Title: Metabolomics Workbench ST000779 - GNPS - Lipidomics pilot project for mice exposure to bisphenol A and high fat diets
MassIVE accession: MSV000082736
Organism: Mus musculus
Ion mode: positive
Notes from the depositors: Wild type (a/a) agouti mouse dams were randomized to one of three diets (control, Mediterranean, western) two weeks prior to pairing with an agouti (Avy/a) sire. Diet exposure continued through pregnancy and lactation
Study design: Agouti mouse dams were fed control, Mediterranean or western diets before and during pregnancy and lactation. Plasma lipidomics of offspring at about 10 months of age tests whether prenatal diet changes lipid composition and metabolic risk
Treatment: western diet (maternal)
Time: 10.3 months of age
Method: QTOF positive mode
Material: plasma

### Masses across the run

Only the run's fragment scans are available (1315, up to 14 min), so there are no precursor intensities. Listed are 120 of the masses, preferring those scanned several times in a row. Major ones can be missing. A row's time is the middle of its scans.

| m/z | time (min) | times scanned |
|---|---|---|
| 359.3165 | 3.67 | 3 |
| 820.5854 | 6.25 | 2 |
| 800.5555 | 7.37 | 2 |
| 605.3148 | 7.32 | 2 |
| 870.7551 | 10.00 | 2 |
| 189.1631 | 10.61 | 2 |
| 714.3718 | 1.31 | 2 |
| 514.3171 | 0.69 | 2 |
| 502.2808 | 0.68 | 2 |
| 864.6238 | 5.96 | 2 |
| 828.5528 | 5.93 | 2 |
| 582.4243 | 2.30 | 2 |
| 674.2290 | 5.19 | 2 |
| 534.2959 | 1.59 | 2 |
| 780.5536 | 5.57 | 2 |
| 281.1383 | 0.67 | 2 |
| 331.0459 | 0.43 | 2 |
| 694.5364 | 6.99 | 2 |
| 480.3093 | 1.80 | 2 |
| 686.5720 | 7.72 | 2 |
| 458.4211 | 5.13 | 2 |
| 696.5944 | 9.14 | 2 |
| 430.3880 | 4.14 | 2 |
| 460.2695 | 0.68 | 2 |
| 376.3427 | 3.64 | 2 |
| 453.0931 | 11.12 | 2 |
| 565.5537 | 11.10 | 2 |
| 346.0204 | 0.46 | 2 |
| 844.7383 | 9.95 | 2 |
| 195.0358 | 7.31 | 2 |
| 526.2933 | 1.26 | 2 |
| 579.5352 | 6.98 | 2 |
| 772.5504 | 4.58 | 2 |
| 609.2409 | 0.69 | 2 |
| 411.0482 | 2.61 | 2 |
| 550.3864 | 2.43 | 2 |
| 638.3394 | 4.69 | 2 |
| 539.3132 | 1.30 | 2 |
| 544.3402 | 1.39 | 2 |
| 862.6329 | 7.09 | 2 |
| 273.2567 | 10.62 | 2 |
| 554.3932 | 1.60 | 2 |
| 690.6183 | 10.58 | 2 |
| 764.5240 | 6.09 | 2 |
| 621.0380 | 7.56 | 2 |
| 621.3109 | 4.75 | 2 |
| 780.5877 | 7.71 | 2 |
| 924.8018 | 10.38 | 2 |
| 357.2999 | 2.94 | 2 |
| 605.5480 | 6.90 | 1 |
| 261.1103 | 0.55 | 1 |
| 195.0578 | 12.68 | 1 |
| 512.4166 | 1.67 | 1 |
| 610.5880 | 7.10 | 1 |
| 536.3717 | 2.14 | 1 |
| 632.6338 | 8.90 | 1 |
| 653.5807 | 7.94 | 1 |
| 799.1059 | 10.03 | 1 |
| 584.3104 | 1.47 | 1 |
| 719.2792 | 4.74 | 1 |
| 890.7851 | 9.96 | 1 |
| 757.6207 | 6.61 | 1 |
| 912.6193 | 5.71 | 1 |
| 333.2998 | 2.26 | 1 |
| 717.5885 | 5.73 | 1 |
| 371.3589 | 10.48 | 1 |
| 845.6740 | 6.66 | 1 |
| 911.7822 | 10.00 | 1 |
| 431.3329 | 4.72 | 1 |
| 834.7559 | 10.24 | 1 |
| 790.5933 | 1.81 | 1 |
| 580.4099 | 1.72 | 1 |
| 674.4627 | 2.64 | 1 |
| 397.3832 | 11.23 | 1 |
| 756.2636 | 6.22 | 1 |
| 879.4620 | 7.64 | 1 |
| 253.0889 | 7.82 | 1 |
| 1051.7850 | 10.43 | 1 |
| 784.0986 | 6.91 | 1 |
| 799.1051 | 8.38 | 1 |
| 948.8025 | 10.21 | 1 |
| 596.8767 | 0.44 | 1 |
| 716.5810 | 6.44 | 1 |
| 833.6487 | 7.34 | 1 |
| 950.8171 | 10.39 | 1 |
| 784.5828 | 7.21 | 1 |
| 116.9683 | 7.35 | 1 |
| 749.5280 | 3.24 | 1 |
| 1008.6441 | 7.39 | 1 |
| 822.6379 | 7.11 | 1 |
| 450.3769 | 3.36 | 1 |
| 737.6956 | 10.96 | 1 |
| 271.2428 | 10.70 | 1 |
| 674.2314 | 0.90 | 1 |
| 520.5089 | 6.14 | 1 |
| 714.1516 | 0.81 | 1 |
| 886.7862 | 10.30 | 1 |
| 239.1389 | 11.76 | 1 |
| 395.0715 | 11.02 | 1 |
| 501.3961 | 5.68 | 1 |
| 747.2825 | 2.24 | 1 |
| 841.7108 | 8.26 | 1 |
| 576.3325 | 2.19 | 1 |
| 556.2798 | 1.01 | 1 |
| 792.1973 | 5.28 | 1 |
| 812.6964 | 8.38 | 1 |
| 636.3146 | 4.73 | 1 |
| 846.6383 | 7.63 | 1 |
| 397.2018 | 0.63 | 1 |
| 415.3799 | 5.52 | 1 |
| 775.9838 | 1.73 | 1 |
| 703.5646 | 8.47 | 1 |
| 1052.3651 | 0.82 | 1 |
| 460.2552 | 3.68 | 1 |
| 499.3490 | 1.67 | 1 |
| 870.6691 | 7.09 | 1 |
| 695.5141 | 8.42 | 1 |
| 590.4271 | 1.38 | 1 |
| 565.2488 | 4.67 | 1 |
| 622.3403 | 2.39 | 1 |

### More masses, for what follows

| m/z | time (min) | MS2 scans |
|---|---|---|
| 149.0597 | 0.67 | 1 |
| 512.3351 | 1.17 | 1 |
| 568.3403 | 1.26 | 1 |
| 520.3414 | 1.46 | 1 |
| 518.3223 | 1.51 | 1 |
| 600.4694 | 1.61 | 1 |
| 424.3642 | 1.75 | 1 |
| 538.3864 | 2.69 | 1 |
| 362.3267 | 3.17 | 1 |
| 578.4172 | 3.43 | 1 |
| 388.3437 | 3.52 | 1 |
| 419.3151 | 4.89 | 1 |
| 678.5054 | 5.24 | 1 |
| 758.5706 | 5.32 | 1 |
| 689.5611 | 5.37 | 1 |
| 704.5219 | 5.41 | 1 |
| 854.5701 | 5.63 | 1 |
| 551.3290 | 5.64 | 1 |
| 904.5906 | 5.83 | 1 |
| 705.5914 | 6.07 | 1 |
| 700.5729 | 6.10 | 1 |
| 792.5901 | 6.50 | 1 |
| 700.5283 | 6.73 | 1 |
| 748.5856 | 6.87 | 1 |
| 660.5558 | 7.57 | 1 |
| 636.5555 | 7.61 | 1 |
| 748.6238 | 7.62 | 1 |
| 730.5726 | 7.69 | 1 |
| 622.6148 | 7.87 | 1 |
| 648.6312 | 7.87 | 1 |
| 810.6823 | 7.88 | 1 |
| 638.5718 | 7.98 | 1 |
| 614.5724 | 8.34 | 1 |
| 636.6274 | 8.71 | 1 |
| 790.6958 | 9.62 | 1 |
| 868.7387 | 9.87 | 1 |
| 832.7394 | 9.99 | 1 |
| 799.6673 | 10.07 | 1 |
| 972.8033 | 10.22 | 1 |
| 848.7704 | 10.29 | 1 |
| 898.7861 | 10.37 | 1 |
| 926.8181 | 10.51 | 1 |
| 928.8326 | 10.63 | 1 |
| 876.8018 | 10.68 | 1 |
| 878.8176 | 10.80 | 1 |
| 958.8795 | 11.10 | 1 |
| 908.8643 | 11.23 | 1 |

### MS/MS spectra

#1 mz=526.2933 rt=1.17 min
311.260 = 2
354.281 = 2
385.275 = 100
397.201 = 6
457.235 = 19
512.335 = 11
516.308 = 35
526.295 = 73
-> [M+H]+ of LPE 22:6, C27H44NO7P (rule-based lipid annotation).

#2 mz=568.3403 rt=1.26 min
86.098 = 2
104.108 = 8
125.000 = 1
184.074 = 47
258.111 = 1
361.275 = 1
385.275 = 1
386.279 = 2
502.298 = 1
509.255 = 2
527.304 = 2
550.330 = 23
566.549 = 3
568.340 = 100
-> [M+H]+ of LPC 22:6, C30H50NO7P (rule-based lipid annotation).

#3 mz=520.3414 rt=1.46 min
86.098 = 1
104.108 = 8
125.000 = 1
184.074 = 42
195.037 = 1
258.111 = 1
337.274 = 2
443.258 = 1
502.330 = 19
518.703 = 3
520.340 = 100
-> Lipid: LPC 18:2 (C26H50NO7P, [M+H]+). The chain is known only by its carbons and double bonds.

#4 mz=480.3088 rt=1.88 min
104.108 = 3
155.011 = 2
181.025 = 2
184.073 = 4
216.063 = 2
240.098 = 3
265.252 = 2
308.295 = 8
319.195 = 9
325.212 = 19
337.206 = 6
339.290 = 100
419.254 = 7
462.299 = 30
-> Level 3: LPE 18:1 | C23H46NO7P | [M+H]+. The chain is known only by its carbons and double bonds.

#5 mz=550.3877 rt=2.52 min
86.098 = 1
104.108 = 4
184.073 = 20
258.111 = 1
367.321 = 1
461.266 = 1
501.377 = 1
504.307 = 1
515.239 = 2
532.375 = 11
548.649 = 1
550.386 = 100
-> Fragments are those of a lysophosphatidylcholine. Mass fits LPC 20:1, C28H56NO7P, as [M+H]+.

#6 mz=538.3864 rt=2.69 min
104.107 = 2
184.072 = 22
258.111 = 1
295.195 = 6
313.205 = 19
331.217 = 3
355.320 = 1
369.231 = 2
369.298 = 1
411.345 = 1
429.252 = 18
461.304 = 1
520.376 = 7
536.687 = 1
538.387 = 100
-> Lipid: LPC 19:0 (C27H56NO7P, [M+H]+). The spectrum gives chain length, not branching or attachment site.

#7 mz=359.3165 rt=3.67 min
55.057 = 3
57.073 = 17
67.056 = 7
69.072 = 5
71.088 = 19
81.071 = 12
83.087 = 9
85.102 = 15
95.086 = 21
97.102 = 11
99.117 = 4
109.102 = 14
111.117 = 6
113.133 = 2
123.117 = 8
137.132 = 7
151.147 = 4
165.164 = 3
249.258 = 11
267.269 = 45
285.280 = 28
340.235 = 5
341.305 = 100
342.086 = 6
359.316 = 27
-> Tentative: MG 18:0 (C21H42O4, [M+H]+). Compound class: monoacylglycerol.

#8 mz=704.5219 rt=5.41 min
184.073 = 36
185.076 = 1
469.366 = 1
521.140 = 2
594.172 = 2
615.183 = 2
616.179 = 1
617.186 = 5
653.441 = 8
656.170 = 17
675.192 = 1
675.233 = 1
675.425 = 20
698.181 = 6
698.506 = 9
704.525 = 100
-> [M+H]+ of PC 30:1, C38H74NO8P (rule-based lipid annotation).

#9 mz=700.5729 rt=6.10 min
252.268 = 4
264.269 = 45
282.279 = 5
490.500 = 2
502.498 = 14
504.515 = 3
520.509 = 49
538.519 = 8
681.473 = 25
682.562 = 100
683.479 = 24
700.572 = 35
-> Fragments are those of a hexosylceramide. Mass fits HexCer 18:1;O2/16:0, C40H77NO8, as [M+H]+. Double-bond positions are not determined.

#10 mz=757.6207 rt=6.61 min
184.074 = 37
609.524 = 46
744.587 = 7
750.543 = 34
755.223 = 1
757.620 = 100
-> sphingomyelin; SM 38:2;O2; C43H85N2O6P; [M+H]+.

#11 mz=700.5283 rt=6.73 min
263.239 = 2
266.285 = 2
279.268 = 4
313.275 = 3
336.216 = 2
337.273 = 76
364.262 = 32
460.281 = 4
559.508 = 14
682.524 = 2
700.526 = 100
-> Losses from the precursor: C2H8NO4P to 559.508. A weak lead: PE O-34:3, C39H74NO7P, [M+H]+. Confidence 0.58.

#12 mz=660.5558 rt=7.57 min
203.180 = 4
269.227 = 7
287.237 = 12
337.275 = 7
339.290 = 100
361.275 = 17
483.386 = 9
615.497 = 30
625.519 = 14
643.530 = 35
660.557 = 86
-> [M+NH4]+ of DG 18:1_20:4, C41H70O5 (rule-based lipid annotation). Chain lengths come from the fragments; sn-positions and double-bond positions are open.

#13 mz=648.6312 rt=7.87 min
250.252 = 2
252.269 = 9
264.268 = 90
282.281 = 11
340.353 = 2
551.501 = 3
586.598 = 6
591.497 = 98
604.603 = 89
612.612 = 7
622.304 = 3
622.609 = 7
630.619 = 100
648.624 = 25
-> Fragments are those of a ceramide. Mass fits Cer 18:1;O2/24:1, C42H81NO3, as [M+H]+. Double-bond positions are not determined.

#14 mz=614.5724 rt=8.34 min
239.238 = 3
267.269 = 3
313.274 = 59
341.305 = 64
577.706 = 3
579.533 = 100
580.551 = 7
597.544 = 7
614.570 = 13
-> [M+NH4]+ of DG 16:0_18:0, C37H72O5 (rule-based lipid annotation).

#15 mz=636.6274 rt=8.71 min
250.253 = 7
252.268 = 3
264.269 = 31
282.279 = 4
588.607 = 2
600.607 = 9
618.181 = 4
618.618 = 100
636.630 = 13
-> Fragments are those of a ceramide. Mass fits Cer 18:1;O2/23:0, C41H81NO3, as [M+H]+. Double-bond positions are not determined.

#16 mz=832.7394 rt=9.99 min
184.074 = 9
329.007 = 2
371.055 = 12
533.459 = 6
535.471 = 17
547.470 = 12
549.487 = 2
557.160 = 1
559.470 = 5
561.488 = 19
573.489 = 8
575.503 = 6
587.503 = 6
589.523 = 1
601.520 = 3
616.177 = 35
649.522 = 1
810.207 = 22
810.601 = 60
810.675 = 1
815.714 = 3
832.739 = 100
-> [M+NH4]+ of TG 49:3, C52H94O6 (rule-based lipid annotation). Only the total of carbons and double bonds is known.

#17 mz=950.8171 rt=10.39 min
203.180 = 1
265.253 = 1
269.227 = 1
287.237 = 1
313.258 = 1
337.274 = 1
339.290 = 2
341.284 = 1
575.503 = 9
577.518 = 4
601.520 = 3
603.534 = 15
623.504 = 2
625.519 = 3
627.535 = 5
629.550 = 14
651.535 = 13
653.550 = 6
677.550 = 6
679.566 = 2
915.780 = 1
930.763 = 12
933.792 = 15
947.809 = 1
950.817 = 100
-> triacylglycerol; TG 58:7; C61H104O6; [M+NH4]+.

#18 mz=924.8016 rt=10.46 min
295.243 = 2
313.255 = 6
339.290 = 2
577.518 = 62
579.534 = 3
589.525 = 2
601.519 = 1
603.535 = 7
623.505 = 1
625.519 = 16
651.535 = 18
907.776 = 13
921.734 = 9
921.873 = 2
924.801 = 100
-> [M+NH4]+ of TG 56:6, C59H102O6 (rule-based lipid annotation).

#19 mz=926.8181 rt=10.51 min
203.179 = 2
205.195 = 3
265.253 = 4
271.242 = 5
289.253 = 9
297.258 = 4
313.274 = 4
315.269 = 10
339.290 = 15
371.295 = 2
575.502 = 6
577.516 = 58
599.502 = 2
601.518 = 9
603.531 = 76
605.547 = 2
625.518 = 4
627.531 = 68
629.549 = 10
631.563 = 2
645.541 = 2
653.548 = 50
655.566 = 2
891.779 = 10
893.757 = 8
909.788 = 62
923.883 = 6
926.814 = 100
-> Lipid: TG 56:5 (C59H104O6, [M+NH4]+). Sum composition; the individual chains are not resolved.

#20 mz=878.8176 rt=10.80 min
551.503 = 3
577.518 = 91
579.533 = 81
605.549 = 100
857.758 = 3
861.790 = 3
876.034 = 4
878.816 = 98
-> triacylglycerol; TG 52:1; C55H104O6; [M+NH4]+.

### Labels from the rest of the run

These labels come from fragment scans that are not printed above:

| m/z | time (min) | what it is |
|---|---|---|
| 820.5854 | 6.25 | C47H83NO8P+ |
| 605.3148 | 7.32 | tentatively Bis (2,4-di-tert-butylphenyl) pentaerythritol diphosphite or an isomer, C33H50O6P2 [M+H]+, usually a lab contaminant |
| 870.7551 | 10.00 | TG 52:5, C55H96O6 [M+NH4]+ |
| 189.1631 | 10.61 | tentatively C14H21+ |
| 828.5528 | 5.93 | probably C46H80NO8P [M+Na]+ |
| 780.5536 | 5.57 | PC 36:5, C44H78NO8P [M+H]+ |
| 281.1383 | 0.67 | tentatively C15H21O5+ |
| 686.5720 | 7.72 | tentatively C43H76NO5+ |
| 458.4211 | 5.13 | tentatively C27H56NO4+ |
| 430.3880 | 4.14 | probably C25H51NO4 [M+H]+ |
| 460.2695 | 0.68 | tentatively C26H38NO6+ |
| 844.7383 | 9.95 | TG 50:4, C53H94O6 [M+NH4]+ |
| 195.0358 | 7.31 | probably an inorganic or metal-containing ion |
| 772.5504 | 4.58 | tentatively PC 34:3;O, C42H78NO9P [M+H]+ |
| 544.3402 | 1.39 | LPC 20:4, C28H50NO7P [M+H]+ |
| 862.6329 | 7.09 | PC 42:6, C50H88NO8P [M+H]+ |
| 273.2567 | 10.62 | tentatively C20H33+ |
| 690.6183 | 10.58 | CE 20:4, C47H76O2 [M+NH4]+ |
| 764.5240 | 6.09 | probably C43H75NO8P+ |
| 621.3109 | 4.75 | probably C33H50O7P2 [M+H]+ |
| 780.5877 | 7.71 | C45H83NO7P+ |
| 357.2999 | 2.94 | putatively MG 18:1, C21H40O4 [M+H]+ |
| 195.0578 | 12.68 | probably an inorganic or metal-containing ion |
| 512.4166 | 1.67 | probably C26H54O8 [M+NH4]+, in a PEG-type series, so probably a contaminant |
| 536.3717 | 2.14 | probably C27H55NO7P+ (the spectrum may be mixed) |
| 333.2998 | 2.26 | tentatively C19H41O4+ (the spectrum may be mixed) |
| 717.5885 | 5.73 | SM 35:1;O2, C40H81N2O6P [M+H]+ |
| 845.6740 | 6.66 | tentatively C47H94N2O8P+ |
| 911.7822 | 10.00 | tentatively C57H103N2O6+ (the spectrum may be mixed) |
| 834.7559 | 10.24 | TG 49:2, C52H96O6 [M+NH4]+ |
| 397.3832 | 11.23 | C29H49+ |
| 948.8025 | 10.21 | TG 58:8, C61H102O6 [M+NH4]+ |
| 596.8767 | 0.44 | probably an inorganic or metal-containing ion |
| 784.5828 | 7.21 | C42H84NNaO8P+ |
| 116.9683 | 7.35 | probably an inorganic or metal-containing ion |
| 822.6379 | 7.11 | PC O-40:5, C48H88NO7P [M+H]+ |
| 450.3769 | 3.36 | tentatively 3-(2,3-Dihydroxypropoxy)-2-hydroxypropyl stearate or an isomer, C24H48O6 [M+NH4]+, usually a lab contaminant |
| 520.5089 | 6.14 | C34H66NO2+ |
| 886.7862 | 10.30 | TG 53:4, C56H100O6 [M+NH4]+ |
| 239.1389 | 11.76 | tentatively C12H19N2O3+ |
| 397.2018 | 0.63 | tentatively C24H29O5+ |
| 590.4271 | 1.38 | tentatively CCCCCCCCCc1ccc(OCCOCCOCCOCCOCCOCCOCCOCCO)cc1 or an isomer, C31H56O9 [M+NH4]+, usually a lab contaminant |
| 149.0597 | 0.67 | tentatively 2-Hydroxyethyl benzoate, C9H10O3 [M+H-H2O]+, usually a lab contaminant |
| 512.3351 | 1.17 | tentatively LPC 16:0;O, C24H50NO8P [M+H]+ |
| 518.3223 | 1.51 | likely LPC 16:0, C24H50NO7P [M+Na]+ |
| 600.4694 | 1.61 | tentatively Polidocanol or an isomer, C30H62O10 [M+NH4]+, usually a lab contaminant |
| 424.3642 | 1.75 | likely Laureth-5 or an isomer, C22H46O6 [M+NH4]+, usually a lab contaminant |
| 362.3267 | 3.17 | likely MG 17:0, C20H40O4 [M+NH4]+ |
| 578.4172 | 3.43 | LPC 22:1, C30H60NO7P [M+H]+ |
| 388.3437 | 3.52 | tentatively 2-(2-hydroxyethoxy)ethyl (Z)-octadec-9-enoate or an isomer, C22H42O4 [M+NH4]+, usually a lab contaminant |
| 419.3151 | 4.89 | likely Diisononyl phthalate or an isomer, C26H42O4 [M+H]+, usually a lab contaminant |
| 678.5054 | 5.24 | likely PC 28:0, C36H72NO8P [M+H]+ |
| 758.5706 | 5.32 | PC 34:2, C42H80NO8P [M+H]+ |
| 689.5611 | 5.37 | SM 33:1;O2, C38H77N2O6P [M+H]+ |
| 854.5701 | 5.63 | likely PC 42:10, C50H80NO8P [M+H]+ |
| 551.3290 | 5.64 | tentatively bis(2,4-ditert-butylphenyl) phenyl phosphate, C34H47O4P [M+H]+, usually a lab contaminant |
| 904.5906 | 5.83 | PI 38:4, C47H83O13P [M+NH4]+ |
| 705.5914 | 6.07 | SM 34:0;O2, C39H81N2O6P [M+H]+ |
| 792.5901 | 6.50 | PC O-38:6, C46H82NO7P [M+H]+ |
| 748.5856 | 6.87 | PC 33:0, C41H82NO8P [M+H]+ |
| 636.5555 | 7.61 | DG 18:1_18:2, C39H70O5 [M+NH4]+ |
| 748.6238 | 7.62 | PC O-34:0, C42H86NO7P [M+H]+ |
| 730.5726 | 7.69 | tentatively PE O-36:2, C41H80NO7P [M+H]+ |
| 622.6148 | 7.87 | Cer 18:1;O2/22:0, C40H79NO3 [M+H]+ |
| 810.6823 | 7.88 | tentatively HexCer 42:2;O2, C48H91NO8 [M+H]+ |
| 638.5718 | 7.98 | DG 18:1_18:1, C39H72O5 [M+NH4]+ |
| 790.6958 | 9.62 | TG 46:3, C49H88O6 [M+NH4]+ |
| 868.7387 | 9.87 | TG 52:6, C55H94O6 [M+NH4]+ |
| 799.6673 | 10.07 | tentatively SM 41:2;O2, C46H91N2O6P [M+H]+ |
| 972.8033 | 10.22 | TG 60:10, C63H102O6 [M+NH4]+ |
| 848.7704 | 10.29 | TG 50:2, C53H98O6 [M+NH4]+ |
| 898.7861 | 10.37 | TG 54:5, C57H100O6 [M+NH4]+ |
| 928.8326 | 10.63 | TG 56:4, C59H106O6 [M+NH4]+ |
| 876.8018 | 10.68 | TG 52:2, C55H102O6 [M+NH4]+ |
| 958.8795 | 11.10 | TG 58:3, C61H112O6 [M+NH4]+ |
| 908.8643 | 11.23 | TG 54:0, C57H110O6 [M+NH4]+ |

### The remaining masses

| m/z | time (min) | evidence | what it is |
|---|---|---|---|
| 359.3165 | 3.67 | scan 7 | tentatively MG 18:0 or an isomer, C21H42O4 [M+H]+ |
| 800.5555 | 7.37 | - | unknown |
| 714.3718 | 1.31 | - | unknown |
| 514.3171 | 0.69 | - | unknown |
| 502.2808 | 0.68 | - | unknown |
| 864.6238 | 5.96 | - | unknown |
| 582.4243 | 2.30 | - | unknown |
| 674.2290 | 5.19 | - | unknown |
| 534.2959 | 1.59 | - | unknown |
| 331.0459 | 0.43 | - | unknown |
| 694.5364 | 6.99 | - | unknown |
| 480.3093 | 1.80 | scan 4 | LPE 18:1, C23H46NO7P [M+H]+ |
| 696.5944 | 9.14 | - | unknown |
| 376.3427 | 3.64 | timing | probably [M+NH4]+ of the molecule that gives 359.3165 (tentatively MG 18:0 or an isomer) |
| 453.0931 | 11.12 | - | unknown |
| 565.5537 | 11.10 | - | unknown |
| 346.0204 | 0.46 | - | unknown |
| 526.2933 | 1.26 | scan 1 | LPE 22:6, C27H44NO7P [M+H]+ |
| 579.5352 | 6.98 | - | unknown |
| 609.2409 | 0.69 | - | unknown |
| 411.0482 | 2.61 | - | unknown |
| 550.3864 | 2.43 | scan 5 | LPC 20:1, C28H56NO7P [M+H]+ |
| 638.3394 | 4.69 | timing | probably [M+NH4]+ of the molecule that gives 621.3109 (C33H50O7P2) |
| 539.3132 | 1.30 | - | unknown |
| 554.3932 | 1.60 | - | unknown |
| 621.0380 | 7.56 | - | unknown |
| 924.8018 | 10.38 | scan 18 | TG 56:6, C59H102O6 [M+NH4]+ |
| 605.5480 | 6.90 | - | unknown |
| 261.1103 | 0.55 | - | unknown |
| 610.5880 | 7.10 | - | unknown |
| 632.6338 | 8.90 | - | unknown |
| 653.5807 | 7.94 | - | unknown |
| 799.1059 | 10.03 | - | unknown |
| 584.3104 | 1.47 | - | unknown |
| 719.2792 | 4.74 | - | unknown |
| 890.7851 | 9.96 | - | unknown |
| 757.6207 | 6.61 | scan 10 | SM 38:2;O2, C43H85N2O6P [M+H]+ |
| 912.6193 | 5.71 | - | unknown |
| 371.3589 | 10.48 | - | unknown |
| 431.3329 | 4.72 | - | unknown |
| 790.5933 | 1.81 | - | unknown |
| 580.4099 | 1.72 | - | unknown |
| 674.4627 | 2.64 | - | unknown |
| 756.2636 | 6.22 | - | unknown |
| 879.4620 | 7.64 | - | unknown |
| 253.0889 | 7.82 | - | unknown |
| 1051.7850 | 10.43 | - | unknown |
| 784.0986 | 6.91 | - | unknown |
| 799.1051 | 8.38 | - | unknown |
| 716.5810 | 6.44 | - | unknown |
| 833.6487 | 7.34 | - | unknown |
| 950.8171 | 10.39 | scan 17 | TG 58:7, C61H104O6 [M+NH4]+ |
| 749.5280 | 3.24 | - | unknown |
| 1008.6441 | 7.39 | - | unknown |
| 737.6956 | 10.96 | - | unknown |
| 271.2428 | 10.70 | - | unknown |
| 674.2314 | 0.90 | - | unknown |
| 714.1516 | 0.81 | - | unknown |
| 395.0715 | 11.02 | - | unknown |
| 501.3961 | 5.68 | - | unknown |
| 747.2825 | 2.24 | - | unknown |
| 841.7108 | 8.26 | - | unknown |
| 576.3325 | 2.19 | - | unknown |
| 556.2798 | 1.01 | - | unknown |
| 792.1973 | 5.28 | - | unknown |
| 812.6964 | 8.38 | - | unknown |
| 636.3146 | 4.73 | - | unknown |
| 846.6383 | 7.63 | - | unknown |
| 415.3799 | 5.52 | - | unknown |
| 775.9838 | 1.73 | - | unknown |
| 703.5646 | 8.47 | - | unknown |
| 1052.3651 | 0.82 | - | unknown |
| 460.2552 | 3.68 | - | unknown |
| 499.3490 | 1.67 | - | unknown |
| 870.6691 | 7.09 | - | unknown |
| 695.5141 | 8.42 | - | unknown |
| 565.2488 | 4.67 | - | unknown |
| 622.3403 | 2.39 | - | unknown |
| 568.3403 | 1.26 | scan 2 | LPC 22:6, C30H50NO7P [M+H]+ |
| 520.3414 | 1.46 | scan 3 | LPC 18:2, C26H50NO7P [M+H]+ |
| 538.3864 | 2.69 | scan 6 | LPC 19:0, C27H56NO7P [M+H]+ |
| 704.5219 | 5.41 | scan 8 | PC 30:1, C38H74NO8P [M+H]+ |
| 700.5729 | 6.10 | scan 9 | HexCer 18:1;O2/16:0, C40H77NO8 [M+H]+ |
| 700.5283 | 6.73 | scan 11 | tentatively PE O-34:3, C39H74NO7P [M+H]+ |
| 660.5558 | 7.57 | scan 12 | DG 18:1_20:4, C41H70O5 [M+NH4]+ |
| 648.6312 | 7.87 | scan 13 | Cer 18:1;O2/24:1, C42H81NO3 [M+H]+ |
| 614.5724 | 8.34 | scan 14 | DG 16:0_18:0, C37H72O5 [M+NH4]+ |
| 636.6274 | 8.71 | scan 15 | Cer 18:1;O2/23:0, C41H81NO3 [M+H]+ |
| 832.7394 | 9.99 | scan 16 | TG 49:3, C52H94O6 [M+NH4]+ |
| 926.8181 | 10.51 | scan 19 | TG 56:5, C59H104O6 [M+NH4]+ |
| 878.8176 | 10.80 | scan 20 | TG 52:1, C55H104O6 [M+NH4]+ |

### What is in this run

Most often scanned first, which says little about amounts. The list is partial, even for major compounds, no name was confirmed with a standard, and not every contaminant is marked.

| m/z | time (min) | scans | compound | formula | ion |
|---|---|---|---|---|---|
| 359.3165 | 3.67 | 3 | tentatively MG 18:0 or an isomer | C21H42O4 | [M+H]+ |
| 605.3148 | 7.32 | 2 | tentatively Bis (2,4-di-tert-butylphenyl) pentaerythritol diphosphite or an isomer, usually a lab contaminant | C33H50O6P2 | [M+H]+ |
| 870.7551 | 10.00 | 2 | TG 52:5 | C55H96O6 | [M+NH4]+ |
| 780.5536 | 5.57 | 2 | PC 36:5 | C44H78NO8P | [M+H]+ |
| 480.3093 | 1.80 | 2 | LPE 18:1 | C23H46NO7P | [M+H]+ |
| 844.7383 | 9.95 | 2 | TG 50:4 | C53H94O6 | [M+NH4]+ |
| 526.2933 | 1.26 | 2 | LPE 22:6 | C27H44NO7P | [M+H]+ |
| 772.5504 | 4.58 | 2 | tentatively PC 34:3;O | C42H78NO9P | [M+H]+ |
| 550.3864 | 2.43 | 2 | LPC 20:1 | C28H56NO7P | [M+H]+ |
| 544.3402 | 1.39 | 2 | LPC 20:4 | C28H50NO7P | [M+H]+ |
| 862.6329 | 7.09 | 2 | PC 42:6 | C50H88NO8P | [M+H]+ |
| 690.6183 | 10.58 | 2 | CE 20:4 | C47H76O2 | [M+NH4]+ |
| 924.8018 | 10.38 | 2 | TG 56:6 | C59H102O6 | [M+NH4]+ |
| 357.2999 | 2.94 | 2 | putatively MG 18:1 | C21H40O4 | [M+H]+ |
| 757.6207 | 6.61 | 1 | SM 38:2;O2 | C43H85N2O6P | [M+H]+ |
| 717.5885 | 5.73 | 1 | SM 35:1;O2 | C40H81N2O6P | [M+H]+ |
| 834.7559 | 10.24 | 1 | TG 49:2 | C52H96O6 | [M+NH4]+ |
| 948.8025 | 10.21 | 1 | TG 58:8 | C61H102O6 | [M+NH4]+ |
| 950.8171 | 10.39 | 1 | TG 58:7 | C61H104O6 | [M+NH4]+ |
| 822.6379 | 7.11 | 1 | PC O-40:5 | C48H88NO7P | [M+H]+ |
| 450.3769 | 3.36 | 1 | tentatively 3-(2,3-Dihydroxypropoxy)-2-hydroxypropyl stearate or an isomer, usually a lab contaminant | C24H48O6 | [M+NH4]+ |
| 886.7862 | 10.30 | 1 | TG 53:4 | C56H100O6 | [M+NH4]+ |
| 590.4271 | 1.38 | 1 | tentatively CCCCCCCCCc1ccc(OCCOCCOCCOCCOCCOCCOCCOCCO)cc1 or an isomer, usually a lab contaminant | C31H56O9 | [M+NH4]+ |
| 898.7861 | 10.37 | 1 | TG 54:5 | C57H100O6 | [M+NH4]+ |
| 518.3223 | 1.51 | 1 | likely LPC 16:0 | C24H50NO7P | [M+Na]+ |
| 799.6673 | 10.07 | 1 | tentatively SM 41:2;O2 | C46H91N2O6P | [M+H]+ |
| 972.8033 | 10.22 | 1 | TG 60:10 | C63H102O6 | [M+NH4]+ |
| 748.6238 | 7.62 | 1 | PC O-34:0 | C42H86NO7P | [M+H]+ |
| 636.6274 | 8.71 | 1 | Cer 18:1;O2/23:0 | C41H81NO3 | [M+H]+ |
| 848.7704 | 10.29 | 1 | TG 50:2 | C53H98O6 | [M+NH4]+ |
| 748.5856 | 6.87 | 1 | PC 33:0 | C41H82NO8P | [M+H]+ |
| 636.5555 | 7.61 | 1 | DG 18:1_18:2 | C39H70O5 | [M+NH4]+ |
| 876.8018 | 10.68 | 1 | TG 52:2 | C55H102O6 | [M+NH4]+ |
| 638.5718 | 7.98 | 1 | DG 18:1_18:1 | C39H72O5 | [M+NH4]+ |
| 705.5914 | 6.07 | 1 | SM 34:0;O2 | C39H81N2O6P | [M+H]+ |
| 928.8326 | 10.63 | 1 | TG 56:4 | C59H106O6 | [M+NH4]+ |
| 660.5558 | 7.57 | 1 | DG 18:1_20:4 | C41H70O5 | [M+NH4]+ |
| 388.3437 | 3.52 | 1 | tentatively 2-(2-hydroxyethoxy)ethyl (Z)-octadec-9-enoate or an isomer, usually a lab contaminant | C22H42O4 | [M+NH4]+ |
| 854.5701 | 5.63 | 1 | likely PC 42:10 | C50H80NO8P | [M+H]+ |
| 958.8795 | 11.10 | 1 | TG 58:3 | C61H112O6 | [M+NH4]+ |
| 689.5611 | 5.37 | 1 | SM 33:1;O2 | C38H77N2O6P | [M+H]+ |
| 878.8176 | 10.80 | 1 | TG 52:1 | C55H104O6 | [M+NH4]+ |
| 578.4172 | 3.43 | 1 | LPC 22:1 | C30H60NO7P | [M+H]+ |
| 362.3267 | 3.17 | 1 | likely MG 17:0 | C20H40O4 | [M+NH4]+ |
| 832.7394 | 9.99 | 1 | TG 49:3 | C52H94O6 | [M+NH4]+ |
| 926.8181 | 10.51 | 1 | TG 56:5 | C59H104O6 | [M+NH4]+ |
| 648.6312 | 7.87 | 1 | Cer 18:1;O2/24:1 | C42H81NO3 | [M+H]+ |
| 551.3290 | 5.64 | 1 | tentatively bis(2,4-ditert-butylphenyl) phenyl phosphate, usually a lab contaminant | C34H47O4P | [M+H]+ |
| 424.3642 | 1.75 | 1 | likely Laureth-5 or an isomer, usually a lab contaminant | C22H46O6 | [M+NH4]+ |
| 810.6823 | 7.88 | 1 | tentatively HexCer 42:2;O2 | C48H91NO8 | [M+H]+ |
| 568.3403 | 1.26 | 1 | LPC 22:6 | C30H50NO7P | [M+H]+ |
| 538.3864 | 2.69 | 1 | LPC 19:0 | C27H56NO7P | [M+H]+ |
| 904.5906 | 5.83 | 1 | PI 38:4 | C47H83O13P | [M+NH4]+ |
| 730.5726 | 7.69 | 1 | tentatively PE O-36:2 | C41H80NO7P | [M+H]+ |
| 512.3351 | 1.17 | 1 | tentatively LPC 16:0;O | C24H50NO8P | [M+H]+ |
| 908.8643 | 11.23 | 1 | TG 54:0 | C57H110O6 | [M+NH4]+ |
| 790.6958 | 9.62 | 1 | TG 46:3 | C49H88O6 | [M+NH4]+ |
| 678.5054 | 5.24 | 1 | likely PC 28:0 | C36H72NO8P | [M+H]+ |
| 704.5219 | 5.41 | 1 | PC 30:1 | C38H74NO8P | [M+H]+ |
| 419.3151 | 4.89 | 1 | likely Diisononyl phthalate or an isomer, usually a lab contaminant | C26H42O4 | [M+H]+ |
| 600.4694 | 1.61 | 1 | tentatively Polidocanol or an isomer, usually a lab contaminant | C30H62O10 | [M+NH4]+ |
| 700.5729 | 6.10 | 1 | HexCer 18:1;O2/16:0 | C40H77NO8 | [M+H]+ |
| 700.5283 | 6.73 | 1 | tentatively PE O-34:3 | C39H74NO7P | [M+H]+ |
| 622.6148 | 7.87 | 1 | Cer 18:1;O2/22:0 | C40H79NO3 | [M+H]+ |
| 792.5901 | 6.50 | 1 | PC O-38:6 | C46H82NO7P | [M+H]+ |
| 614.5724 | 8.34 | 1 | DG 16:0_18:0 | C37H72O5 | [M+NH4]+ |
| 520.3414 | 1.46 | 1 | LPC 18:2 | C26H50NO7P | [M+H]+ |
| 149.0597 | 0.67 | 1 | tentatively 2-Hydroxyethyl benzoate, usually a lab contaminant | C9H10O3 | [M+H-H2O]+ |
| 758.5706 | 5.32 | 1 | PC 34:2 | C42H80NO8P | [M+H]+ |
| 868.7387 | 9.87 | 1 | TG 52:6 | C55H94O6 | [M+NH4]+ |